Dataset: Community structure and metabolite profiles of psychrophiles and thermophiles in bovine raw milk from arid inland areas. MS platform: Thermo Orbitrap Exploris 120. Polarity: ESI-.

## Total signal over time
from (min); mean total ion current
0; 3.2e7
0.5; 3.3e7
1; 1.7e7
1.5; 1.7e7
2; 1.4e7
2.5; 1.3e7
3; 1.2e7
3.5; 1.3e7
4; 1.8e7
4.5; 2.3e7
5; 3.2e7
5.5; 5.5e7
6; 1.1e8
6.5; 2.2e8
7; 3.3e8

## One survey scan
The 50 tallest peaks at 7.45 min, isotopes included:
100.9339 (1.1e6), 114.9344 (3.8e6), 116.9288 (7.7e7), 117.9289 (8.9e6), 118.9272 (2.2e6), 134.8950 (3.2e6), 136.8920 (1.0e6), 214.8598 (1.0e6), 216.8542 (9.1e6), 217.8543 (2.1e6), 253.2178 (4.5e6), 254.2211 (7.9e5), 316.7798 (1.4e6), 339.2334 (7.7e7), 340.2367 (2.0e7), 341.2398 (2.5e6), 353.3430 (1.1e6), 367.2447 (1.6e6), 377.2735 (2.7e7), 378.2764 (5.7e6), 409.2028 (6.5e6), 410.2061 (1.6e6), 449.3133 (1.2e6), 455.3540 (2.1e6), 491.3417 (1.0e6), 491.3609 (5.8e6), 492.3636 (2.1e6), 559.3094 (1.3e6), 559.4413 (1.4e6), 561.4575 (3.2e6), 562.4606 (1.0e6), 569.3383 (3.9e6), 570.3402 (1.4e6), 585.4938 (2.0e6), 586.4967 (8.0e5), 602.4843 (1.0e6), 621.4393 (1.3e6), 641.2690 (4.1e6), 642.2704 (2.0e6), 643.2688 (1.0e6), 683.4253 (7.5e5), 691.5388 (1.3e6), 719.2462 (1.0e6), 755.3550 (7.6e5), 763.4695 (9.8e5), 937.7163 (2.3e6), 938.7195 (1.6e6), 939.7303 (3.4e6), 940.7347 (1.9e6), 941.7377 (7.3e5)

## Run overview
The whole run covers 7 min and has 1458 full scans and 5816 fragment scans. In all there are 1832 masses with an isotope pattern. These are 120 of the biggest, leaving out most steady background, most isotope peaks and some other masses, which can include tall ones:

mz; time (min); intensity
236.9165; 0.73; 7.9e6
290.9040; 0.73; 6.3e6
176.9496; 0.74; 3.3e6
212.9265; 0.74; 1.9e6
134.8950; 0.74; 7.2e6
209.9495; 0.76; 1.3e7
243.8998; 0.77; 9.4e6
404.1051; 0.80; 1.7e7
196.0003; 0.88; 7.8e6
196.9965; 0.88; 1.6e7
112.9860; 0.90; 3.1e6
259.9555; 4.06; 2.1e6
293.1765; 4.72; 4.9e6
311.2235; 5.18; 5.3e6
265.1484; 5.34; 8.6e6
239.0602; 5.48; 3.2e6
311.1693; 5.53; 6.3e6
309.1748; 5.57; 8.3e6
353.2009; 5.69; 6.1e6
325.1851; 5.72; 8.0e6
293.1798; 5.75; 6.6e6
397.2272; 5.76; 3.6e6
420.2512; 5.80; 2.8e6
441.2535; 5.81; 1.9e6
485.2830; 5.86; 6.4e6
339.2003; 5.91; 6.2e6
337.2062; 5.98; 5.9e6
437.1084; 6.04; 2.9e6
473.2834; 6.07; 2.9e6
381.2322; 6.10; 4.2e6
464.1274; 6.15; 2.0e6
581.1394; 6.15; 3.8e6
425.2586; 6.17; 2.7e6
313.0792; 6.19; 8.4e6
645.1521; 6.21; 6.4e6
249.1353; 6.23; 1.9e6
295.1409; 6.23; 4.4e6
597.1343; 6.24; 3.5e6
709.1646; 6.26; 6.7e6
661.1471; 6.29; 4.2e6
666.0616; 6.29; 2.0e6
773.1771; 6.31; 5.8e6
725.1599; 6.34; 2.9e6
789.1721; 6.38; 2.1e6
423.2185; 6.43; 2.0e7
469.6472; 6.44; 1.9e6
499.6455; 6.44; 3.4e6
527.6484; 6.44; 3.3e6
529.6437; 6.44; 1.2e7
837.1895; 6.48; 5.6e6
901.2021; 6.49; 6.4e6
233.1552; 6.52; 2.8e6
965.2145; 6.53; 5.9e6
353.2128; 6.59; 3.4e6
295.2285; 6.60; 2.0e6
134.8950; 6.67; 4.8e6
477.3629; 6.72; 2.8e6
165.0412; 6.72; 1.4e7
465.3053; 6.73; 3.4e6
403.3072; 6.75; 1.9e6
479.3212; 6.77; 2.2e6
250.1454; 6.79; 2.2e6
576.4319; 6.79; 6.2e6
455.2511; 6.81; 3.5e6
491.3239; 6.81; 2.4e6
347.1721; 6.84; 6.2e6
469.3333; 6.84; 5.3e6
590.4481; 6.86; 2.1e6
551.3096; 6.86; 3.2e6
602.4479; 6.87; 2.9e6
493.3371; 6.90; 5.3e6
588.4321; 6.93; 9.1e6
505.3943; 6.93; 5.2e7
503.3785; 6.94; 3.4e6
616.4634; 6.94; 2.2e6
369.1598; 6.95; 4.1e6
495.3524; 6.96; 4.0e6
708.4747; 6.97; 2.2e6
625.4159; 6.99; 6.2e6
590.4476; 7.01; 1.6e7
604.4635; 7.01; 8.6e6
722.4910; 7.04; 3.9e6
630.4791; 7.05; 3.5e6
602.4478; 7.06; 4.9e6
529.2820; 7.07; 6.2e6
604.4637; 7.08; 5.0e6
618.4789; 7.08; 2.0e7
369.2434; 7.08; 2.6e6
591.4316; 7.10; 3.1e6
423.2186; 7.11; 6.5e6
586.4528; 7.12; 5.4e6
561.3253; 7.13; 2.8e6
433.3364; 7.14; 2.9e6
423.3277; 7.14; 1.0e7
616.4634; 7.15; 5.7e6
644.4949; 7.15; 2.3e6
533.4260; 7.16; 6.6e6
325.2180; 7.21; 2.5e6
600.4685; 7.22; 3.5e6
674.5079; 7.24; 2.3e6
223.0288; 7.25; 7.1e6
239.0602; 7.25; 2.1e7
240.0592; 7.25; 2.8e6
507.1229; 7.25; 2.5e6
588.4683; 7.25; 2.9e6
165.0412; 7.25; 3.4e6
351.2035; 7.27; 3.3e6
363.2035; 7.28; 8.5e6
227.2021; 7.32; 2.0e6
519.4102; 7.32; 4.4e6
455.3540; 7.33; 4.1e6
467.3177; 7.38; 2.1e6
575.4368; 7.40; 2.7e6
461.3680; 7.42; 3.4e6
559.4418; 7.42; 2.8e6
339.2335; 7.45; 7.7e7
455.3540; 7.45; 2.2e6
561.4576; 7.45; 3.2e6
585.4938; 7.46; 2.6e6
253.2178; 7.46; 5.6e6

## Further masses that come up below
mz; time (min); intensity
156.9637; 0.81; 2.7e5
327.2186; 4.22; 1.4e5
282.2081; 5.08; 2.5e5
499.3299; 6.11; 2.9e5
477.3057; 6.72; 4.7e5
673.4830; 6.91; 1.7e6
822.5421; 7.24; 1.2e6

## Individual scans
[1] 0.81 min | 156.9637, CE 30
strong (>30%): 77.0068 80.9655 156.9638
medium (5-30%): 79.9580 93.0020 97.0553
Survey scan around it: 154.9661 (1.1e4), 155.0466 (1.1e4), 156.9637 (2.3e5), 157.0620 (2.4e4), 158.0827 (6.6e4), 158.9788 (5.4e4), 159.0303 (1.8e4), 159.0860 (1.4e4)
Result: Tentatively 1-hydroxy-2-sulfosulfanylethane, O=S(=O)(O)SCCO (C2H6O4S2, [M-H]-). Class: Organic sulfuric acids and derivatives.
Candidates for C2H6O4S2 [M-H]-, with the chance of each:
- 1-hydroxy-2-sulfosulfanylethane, O=S(=O)(O)SCCO 0.67
- sulfosulfanyloxyethane, CCOSS(=O)(=O)O 0.06
- something else 0.27
Peak formulas, by exact mass:
- m/z 156.9638 C2H5O4S2- (precursor)
- m/z 93.0020 C2H5O2S- (loss of O2S)
- m/z 80.9655 HO3S- (loss of C2H4OS)
- m/z 77.0068 C2H5OS- (loss of SO3)

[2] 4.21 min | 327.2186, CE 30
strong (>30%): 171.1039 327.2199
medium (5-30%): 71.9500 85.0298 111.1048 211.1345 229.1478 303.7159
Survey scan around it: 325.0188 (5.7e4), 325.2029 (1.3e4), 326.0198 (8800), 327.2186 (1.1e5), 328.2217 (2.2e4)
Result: Tentatively the lipid FA 18:2;O3 (C18H32O5, [M-H]-).
Peak formulas, by exact mass:
- m/z 327.2199 C18H31O5- (precursor)
- m/z 211.1345 C12H19O3- (loss of C6H12O2)
- m/z 171.1039 C9H15O3- (loss of C9H16O2)
- m/z 85.0298 C4H5O2-

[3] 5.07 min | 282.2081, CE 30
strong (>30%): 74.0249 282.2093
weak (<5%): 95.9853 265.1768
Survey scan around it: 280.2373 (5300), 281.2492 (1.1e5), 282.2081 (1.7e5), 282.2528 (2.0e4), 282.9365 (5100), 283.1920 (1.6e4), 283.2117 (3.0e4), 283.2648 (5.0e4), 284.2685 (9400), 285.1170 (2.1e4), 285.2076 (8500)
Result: Tentatively the lipid FA 14:1 amide of glycine (C16H29NO3, [M-H]-).
Peak formulas, by exact mass:
- m/z 282.2093 C16H28NO3- (precursor)
- m/z 74.0249 C2H4NO2-

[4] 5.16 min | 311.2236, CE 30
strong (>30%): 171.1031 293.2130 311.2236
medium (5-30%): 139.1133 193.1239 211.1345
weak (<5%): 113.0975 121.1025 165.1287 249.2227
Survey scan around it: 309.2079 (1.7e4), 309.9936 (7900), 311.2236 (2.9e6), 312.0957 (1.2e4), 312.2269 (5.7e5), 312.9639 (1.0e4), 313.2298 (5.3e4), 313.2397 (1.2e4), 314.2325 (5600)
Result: Tentatively the lipid FA 18:2;O2 (C18H32O4, [M-H]-).
Peak formulas, by exact mass:
- m/z 311.2236 C18H31O4- (precursor)
- m/z 293.2130 C18H29O3- (loss of H2O)
- m/z 249.2227 C17H29O- (loss of CH2O3)
- m/z 211.1345 C12H19O3- (loss of C6H12O)
- m/z 193.1239 C12H17O2- (loss of C6H14O2)
- m/z 171.1031 C9H15O3- (loss of C9H16O)
- m/z 165.1287 C11H17O- (loss of C7H14O3)
- m/z 139.1133 C9H15O- (loss of C9H16O3)
- m/z 121.1025 C9H13- (loss of C9H18O4)
- m/z 113.0975 C7H13O- (loss of C11H18O3)

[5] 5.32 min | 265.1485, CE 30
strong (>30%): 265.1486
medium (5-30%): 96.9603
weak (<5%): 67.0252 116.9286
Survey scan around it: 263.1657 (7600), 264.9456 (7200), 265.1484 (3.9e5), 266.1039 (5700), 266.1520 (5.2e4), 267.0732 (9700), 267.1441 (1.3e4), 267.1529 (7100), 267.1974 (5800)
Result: C12H25O4S-; most likely C12H26O4S as [M-H]-. No structure assigned. Class: Organic sulfuric acids and derivatives.
Peak formulas, by exact mass:
- m/z 265.1486 C12H25O4S- (precursor)
- m/z 96.9603 HO4S- (loss of C12H24)

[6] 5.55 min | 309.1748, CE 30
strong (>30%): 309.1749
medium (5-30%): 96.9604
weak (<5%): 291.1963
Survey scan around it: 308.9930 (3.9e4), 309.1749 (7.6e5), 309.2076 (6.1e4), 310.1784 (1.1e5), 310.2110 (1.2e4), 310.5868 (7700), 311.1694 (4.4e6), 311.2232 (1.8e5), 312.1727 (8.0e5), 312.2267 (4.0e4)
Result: [M-H]- of C14H30O5S; probably C12-ae1s (tentative), CCCCCCCCCCCCOCCOS(=O)(=O)O or a near isomer. Class: Organic sulfuric acids and derivatives. A better scan would help confirm this.
Peak formulas, by exact mass:
- m/z 309.1749 C14H29O5S- (precursor)
- m/z 96.9604 HO4S-

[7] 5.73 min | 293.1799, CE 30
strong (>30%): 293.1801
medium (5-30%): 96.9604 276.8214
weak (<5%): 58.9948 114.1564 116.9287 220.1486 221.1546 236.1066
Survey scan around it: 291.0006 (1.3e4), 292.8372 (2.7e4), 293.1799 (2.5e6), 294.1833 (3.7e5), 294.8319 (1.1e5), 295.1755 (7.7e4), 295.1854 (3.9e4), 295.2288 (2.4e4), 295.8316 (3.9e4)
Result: [M-H]- of C14H30O4S; a weak lead is Myristyl sulfate, CCCCCCCCCCCCCCOS(=O)(=O)O or something close to it. Class: Organic sulfuric acids and derivatives. A better scan would help confirm this.
Peak formulas, by exact mass:
- m/z 293.1801 C14H29O4S- (precursor)
- m/z 221.1546 C14H21O2-
- m/z 96.9604 HO4S- (loss of C14H28)

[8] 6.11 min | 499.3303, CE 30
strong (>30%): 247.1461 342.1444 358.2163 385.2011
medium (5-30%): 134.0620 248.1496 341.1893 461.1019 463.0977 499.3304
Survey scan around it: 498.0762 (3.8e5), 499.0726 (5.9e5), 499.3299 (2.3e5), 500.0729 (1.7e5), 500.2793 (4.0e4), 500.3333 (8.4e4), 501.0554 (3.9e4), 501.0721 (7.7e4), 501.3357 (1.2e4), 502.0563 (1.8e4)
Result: [M-H]- of C28H44N4O4; a weak lead is Adouetine X, CCC(C)C1N=C(O)C(NC(=O)C(CC(C)C)N(C)C)C(C(C)C)Oc2ccc(cc2)C=CN=C1O or something close to it. Class: Carboxylic acids and derivatives. The spectrum may be mixed.
Candidates for C28H44N4O4 [M-H]-, with the chance of each:
- Adouetine X, CCC(C)C1N=C(O)C(NC(=O)C(CC(C)C)N(C)C)C(C(C)C)Oc2ccc(cc2)C=CN=C1O 0.08
- franganine, CC(C)CC1NC(=O)C(NC(=O)C(CC(C)C)N(C)C)C(C(C)C)Oc2ccc(cc2)C=CNC1=O 0.06
- something else 0.86
Peak formulas, by exact mass:
- m/z 499.3304 C28H43N4O4- (precursor)
- m/z 385.2011 C21H27N3O4-•
- m/z 358.2163 C22H30O4-•
- m/z 341.1893 C20H25N2O3- (loss of C8H18N2O)
- m/z 247.1461 C14H19N2O2-
- m/z 134.0620 C8H8NO-

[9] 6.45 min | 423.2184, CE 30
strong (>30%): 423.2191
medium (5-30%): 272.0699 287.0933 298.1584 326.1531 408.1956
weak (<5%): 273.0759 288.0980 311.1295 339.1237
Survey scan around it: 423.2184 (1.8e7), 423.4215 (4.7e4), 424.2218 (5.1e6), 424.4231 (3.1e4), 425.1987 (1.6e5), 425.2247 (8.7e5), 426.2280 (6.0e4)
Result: C26H31O5-; most likely C26H32O5 as [M-H]-. No structure assigned.
Candidates for C26H32O5 [M-H]-, with the chance of each:
- COc1c(O)c(C=O)c2c(c1C(C)C)C(=O)C1(C)C(CC=C(C)C1CC=C(C)C)C2=O 0.09
- COc1c(O)c(C=O)c2c(c1C(C)C)C(=O)C1(C)CC=C(C)C(CC=C(C)C)C1C2=O 0.07
- something else 0.84
Peak formulas, by exact mass:
- m/z 423.2191 C26H31O5- (precursor)
- m/z 408.1956 C25H28O5-•
- m/z 339.1237 C20H19O5- (loss of C6H12)
- m/z 326.1531 C20H22O4-•
- m/z 311.1295 C19H19O4- (loss of C7H12O)
- m/z 298.1584 C19H22O3-•
- m/z 287.0933 C16H15O5- (loss of C10H16)
- m/z 272.0699 C15H12O5-•

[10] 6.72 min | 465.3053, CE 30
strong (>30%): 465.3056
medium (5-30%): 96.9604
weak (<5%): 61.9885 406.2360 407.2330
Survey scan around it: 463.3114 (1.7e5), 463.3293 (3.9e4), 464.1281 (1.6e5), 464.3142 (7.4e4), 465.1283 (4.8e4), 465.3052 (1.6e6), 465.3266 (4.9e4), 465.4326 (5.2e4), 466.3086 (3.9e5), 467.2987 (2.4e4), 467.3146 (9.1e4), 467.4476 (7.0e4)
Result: [M-H]- of C27H46O4S; a weak lead is cholesterol sulfate, CC(C)CCCC(C)C1CCC2C3CC=C4CC(OS(=O)(=O)O)CCC4(C)C3CCC12C or something close to it. Class: Steroids and steroid derivatives.
Candidates for C27H46O4S [M-H]-, with the chance of each:
- cholesterol sulfate, CC(C)CCCC(C)C1CCC2C3CC=C4CC(OS(=O)(=O)O)CCC4(C)C3CCC12C 0.37
- CC(CCC(C)(C)C)C1CCC2C3CC=C4CC(OS(=O)(=O)O)CCC4(C)C3CCC12C 0.10
- CC(C)CCCC(C)C1CC2C3CC=C4CC(OS(=O)(=O)O)CCC4(C)C3CCC2(C)C1 0.08
- CC(C)CCCC(C)C1CCC2C3CC=C4CCCC(OS(=O)(=O)O)C4(C)C3CCC12C 0.06
- CCCCCCCCC1CCC2C3CC=C4CC(OS(=O)(=O)O)CCC4(C)C3CCC12C 0.04
- something else 0.35
Peak formulas, by exact mass:
- m/z 465.3056 C27H45O4S- (precursor)
- m/z 96.9604 HO4S-

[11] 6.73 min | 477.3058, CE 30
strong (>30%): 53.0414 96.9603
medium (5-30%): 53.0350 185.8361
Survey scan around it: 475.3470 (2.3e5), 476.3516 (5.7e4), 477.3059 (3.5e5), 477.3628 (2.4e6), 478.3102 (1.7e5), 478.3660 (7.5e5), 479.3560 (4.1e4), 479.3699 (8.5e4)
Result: [M-H]- of C28H46O4S; probably CC(C)C(C)C=CC(C)C1CCC2C3CC=C4CC(OS(=O)(=O)O)CCC4(C)C3CCC12C or a near isomer. Class: Steroids and steroid derivatives. A better scan would help confirm this. The spectrum may be mixed.
Peak formulas, by exact mass:
- m/z 96.9603 HO4S-

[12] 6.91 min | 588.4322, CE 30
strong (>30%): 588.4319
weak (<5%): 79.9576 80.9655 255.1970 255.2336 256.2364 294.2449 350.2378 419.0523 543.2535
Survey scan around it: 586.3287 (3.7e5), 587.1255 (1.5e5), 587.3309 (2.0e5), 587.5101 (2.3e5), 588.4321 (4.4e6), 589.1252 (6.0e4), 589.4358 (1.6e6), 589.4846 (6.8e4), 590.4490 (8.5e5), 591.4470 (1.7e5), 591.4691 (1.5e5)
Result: C32H62NO6S-; most likely C32H63NO6S as [M-H]-. No structure assigned. Class: Fatty Acyls.
Candidates for C32H63NO6S [M-H]-, with the chance of each:
- CC(C)CCCCCCCCCCCC(O)C(CS(=O)(=O)O)NC(=O)C(=O)CCCCCCCCCCC(C)C 0.29
- CCCCCC=CCCCCCCC(O)C(=O)NC(CS(=O)(=O)O)C(O)CCCCCCCCCCCCCC 0.17
- something else 0.54
Peak formulas, by exact mass:
- m/z 588.4319 C32H62NO6S- (precursor)
- m/z 350.2378 C17H36NO4S-
- m/z 294.2449 C18H32NO2-
- m/z 255.2336 C16H31O2-
- m/z 255.1970 C15H27O3-
- m/z 80.9655 HO3S-

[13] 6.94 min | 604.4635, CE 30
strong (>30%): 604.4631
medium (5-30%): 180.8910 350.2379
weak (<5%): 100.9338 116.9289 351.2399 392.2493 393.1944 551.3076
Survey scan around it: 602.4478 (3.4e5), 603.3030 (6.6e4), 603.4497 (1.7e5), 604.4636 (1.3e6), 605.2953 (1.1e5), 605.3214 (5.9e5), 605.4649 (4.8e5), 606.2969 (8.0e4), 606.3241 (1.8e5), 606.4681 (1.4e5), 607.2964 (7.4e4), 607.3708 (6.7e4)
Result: C33H66NO6S-; most likely C33H67NO6S as [M-H]-. No structure assigned. Class: Fatty Acyls.
Peak formulas, by exact mass:
- m/z 604.4631 C33H66NO6S- (precursor)
- m/z 392.2493 C19H38NO5S-
- m/z 350.2379 C17H36NO4S-

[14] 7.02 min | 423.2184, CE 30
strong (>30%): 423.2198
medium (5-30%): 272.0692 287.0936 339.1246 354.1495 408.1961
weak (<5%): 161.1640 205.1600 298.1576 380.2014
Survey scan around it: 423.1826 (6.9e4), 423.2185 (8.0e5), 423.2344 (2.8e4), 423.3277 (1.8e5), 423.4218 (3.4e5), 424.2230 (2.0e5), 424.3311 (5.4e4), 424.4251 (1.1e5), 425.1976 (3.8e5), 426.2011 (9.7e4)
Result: C26H31O5-; most likely C26H32O5 as [M-H]-. No structure assigned.
Candidates for C26H32O5 [M-H]-, with the chance of each:
- COc1c(O)c(C=O)c2c(c1C(C)C)C(=O)C1(C)C(CC=C(C)C1CC=C(C)C)C2=O 0.08
- COc1c(O)c(C=O)c2c(c1C(C)C)C(=O)C1(C)CC=C(C)C(CC=C(C)C)C1C2=O 0.07
- something else 0.85
Peak formulas, by exact mass:
- m/z 423.2198 C26H31O5- (precursor)
- m/z 408.1961 C25H28O5-•
- m/z 380.2014 C24H28O4-•
- m/z 354.1495 C21H22O5-•
- m/z 339.1246 C20H19O5- (loss of C6H12)
- m/z 298.1576 C19H22O3-•
- m/z 287.0936 C16H15O5- (loss of C10H16)
- m/z 272.0692 C15H12O5-•
- m/z 205.1600 C14H21O-

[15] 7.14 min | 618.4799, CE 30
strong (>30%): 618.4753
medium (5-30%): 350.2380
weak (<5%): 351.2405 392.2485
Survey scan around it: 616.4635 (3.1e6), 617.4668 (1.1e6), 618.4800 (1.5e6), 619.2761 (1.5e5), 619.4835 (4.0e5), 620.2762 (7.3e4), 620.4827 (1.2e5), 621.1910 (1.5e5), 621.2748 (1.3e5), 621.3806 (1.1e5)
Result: C34H68NO6S-; most likely C34H69NO6S as [M-H]-. No structure assigned. Class: Fatty Acyls.
Candidates for C34H69NO6S [M-H]-, with the chance of each:
- Sulfobacin A, CC(C)CCCCCCCCCCCC(O)CC(=O)NC(CS(=O)(=O)O)C(O)CCCCCCCCCCCC(C)C 0.49
- something else 0.51
Peak formulas, by exact mass:
- m/z 618.4753 C34H68NO6S- (precursor)
- m/z 392.2485 C19H38NO5S-
- m/z 350.2380 C17H36NO4S-

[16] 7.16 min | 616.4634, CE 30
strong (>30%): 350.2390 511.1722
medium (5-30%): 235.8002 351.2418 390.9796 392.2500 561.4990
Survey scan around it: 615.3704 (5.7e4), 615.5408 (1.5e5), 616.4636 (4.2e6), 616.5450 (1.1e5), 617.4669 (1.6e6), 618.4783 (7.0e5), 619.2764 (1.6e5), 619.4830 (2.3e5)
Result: C34H66NO6S-; most likely C34H67NO6S as [M-H]-. No structure assigned. Class: Fatty Acyls.
Peak formulas, by exact mass:
- m/z 392.2500 C19H38NO5S-
- m/z 350.2390 C17H36NO4S-

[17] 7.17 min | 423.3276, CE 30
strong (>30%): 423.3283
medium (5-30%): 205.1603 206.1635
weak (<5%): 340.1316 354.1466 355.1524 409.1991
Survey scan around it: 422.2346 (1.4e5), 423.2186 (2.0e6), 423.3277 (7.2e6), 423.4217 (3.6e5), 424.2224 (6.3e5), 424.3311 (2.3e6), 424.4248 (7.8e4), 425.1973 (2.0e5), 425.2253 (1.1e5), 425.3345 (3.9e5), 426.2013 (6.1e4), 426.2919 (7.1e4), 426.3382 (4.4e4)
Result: C29H43O2-; most likely C29H44O2 as [M-H]-. No structure assigned. Class: Benzene and substituted derivatives.
Candidates for C29H44O2 [M-H]-, with the chance of each:
- CC(C)(C)c1cc(Cc2cc(C(C)(C)C)cc(C(C)(C)C)c2O)c(O)c(C(C)(C)C)c1 0.20
- Antioxidant 702, CC(C)(C)c1cc(Cc2cc(C(C)(C)C)c(O)c(C(C)(C)C)c2)cc(C(C)(C)C)c1O 0.08
- CC(C)(C)CC(C)(C)c1ccc(O)c(Cc2cc(C(C)(C)CC(C)(C)C)ccc2O)c1 0.07
- CC(C)(C)c1cc(O)c(Cc2c(O)cc(C(C)(C)C)cc2C(C)(C)C)c(C(C)(C)C)c1 0.05
- something else 0.60
Peak formulas, by exact mass:
- m/z 423.3283 C29H43O2- (precursor)
- m/z 205.1603 C14H21O-

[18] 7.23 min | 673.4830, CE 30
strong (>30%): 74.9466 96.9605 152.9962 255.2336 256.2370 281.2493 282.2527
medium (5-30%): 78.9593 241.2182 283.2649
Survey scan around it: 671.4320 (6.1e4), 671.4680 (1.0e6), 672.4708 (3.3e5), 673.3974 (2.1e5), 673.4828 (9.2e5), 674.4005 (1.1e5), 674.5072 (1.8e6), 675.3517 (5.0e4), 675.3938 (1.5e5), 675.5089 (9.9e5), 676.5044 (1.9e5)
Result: [M-H]- of PA 16:0_18:1, C37H71O8P (rule-based lipid annotation).
Peak formulas, by exact mass:
- m/z 283.2649 C18H35O2-
- m/z 281.2493 C18H33O2-
- m/z 255.2336 C16H31O2-
- m/z 241.2182 C15H29O2-
- m/z 152.9962 C3H6O5P-
- m/z 78.9593 O3P-

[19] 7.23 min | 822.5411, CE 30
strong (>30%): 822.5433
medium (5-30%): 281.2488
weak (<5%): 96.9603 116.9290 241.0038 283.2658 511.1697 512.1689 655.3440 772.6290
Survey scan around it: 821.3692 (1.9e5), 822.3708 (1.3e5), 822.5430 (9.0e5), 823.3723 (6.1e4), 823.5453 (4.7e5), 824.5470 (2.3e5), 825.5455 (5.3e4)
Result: Probably SHexCer 36:1;O3, C42H81NO12S, as [M-H]-.
Peak formulas, by exact mass:
- m/z 822.5433 C42H80NO12S- (precursor)
- m/z 283.2658 C18H35O2-
- m/z 281.2488 C18H33O2-
- m/z 241.0038 C6H9O8S-
- m/z 96.9603 HO4S-

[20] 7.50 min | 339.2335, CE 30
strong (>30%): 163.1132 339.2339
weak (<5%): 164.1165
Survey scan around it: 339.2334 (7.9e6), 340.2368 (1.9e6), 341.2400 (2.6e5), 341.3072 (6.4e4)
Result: Likely 2,2`-Methylenebis(6-tert-butyl-p-cresol), Cc1cc(Cc2cc(C)cc(C(C)(C)C)c2O)c(O)c(C(C)(C)C)c1 (C23H32O2, [M-H]-). Class: Benzene and substituted derivatives.
Candidates for C23H32O2 [M-H]-, with the chance of each:
- 2,2`-Methylenebis(6-tert-butyl-p-cresol), Cc1cc(Cc2cc(C)cc(C(C)(C)C)c2O)c(O)c(C(C)(C)C)c1 0.88
- something else 0.12
Peak formulas, by exact mass:
- m/z 339.2339 C23H31O2- (precursor)
- m/z 163.1132 C11H15O- (piece *c1cc(C)cc(C(C)(C)C)c1O)

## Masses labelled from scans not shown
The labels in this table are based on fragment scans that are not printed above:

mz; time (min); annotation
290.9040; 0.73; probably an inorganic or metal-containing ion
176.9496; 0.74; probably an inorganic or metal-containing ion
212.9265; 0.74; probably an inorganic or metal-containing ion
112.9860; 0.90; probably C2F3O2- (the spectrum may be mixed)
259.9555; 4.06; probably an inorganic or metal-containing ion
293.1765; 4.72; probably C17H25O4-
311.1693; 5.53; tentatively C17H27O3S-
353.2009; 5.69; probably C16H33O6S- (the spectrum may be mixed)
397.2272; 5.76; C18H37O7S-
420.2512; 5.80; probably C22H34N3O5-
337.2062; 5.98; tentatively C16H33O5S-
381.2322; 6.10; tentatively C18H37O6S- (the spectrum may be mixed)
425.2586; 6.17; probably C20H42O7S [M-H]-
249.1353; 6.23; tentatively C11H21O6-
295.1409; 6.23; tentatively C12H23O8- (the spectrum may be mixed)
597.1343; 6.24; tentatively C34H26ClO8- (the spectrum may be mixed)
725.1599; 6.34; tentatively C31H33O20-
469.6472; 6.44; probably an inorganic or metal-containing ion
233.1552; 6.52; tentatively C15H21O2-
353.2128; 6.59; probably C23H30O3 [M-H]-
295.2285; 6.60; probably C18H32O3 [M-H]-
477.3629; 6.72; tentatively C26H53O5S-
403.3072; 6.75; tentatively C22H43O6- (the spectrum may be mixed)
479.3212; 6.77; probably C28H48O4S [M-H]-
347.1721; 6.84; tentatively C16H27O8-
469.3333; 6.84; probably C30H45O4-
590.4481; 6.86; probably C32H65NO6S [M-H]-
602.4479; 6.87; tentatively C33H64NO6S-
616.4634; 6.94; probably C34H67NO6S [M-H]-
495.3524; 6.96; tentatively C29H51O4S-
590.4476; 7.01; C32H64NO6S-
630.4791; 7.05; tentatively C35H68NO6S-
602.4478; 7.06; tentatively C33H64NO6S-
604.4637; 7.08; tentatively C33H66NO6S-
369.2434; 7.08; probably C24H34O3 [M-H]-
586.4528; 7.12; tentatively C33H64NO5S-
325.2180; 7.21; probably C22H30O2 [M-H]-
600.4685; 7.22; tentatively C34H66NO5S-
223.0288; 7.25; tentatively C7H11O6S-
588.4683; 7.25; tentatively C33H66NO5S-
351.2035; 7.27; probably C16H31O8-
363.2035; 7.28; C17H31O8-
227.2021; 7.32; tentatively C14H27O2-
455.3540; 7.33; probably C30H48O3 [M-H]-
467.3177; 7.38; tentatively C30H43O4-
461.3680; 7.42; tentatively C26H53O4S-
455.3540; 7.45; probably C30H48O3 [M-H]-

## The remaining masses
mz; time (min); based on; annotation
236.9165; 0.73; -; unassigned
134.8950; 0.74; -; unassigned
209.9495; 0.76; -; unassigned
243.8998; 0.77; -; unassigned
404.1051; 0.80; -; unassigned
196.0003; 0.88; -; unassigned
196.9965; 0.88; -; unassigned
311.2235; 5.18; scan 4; tentatively FA 18:2;O2, C18H32O4 [M-H]-
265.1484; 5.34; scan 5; probably C12H26O4S [M-H]-
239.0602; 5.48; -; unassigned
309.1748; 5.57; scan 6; likely C12-ae1s (tentative) or an isomer, C14H30O5S [M-H]-, usually a lab contaminant
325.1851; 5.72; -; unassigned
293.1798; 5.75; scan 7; tentatively Myristyl sulfate or an isomer, C14H30O4S [M-H]-, usually a lab contaminant
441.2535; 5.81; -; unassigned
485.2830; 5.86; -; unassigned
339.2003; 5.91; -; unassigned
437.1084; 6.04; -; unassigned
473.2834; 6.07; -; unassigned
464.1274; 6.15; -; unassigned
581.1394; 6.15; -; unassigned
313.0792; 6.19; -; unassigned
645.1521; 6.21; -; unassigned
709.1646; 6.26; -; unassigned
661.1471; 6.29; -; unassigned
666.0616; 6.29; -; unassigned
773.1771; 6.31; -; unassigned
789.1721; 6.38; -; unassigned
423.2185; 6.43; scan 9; probably C26H32O5 [M-H]-
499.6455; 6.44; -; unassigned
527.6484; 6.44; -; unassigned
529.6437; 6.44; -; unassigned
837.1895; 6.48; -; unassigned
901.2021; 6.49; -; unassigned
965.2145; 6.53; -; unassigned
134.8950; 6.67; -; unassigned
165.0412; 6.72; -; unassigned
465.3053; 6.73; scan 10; tentatively cholesterol sulfate or an isomer, C27H46O4S [M-H]-
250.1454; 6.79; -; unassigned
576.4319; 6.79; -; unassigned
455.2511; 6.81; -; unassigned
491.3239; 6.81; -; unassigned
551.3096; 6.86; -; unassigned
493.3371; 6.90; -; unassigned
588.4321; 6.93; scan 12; probably C32H63NO6S [M-H]-
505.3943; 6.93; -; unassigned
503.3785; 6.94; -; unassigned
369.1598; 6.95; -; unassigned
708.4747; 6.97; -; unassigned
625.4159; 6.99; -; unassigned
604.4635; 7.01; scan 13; probably C33H67NO6S [M-H]-
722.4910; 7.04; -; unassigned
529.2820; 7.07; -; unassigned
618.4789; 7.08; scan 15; probably C34H69NO6S [M-H]-
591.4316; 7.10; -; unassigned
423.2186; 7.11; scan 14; probably C26H32O5 [M-H]-
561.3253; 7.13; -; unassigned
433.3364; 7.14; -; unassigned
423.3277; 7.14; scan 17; probably C29H44O2 [M-H]-
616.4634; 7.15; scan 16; probably C34H67NO6S [M-H]-
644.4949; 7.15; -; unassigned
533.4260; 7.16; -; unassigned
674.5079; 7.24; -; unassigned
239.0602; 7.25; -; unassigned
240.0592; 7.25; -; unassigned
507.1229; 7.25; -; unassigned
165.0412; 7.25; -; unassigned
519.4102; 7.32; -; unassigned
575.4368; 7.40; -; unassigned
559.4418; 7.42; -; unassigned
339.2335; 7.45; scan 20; likely 2,2`-Methylenebis(6-tert-butyl-p-cresol), C23H32O2 [M-H]-, usually a lab contaminant
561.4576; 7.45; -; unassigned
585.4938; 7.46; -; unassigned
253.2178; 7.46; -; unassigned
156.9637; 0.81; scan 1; tentatively 1-hydroxy-2-sulfosulfanylethane, C2H6O4S2 [M-H]-
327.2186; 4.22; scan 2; tentatively FA 18:2;O3, C18H32O5 [M-H]-
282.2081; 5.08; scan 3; tentatively FA 14:1 amide of glycine, C16H29NO3 [M-H]-
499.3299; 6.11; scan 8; tentatively Adouetine X or an isomer, C28H44N4O4 [M-H]- (the spectrum may be mixed)
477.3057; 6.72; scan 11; likely CC(C)C(C)C=CC(C)C1CCC2C3CC=C4CC(OS(=O)(=O)O)CCC4(C)C3CCC12C or an isomer, C28H46O4S [M-H]- (the spectrum may be mixed)
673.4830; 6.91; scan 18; PA 16:0_18:1, C37H71O8P [M-H]-
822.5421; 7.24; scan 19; likely SHexCer 36:1;O3, C42H81NO12S [M-H]-

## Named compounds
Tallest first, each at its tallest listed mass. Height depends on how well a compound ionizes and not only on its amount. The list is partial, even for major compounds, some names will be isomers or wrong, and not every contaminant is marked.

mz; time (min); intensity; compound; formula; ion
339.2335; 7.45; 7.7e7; likely 2,2`-Methylenebis(6-tert-butyl-p-cresol), usually a lab contaminant; C23H32O2; [M-H]-
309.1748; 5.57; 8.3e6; likely C12-ae1s (tentative) or an isomer, usually a lab contaminant; C14H30O5S; [M-H]-
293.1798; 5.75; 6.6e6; tentatively Myristyl sulfate or an isomer, usually a lab contaminant; C14H30O4S; [M-H]-
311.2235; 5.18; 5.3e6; tentatively FA 18:2;O2; C18H32O4; [M-H]-
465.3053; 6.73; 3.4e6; tentatively cholesterol sulfate or an isomer; C27H46O4S; [M-H]-
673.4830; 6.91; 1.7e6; PA 16:0_18:1; C37H71O8P; [M-H]-
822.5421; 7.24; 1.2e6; likely SHexCer 36:1;O3; C42H81NO12S; [M-H]-
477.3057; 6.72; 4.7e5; likely CC(C)C(C)C=CC(C)C1CCC2C3CC=C4CC(OS(=O)(=O)O)CCC4(C)C3CCC12C or an isomer (the spectrum may be mixed); C28H46O4S; [M-H]-
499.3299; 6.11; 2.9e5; tentatively Adouetine X or an isomer (the spectrum may be mixed); C28H44N4O4; [M-H]-
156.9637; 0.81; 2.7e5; tentatively 1-hydroxy-2-sulfosulfanylethane; C2H6O4S2; [M-H]-
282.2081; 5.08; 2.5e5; tentatively FA 14:1 amide of glycine; C16H29NO3; [M-H]-
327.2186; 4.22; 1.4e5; tentatively FA 18:2;O3; C18H32O5; [M-H]-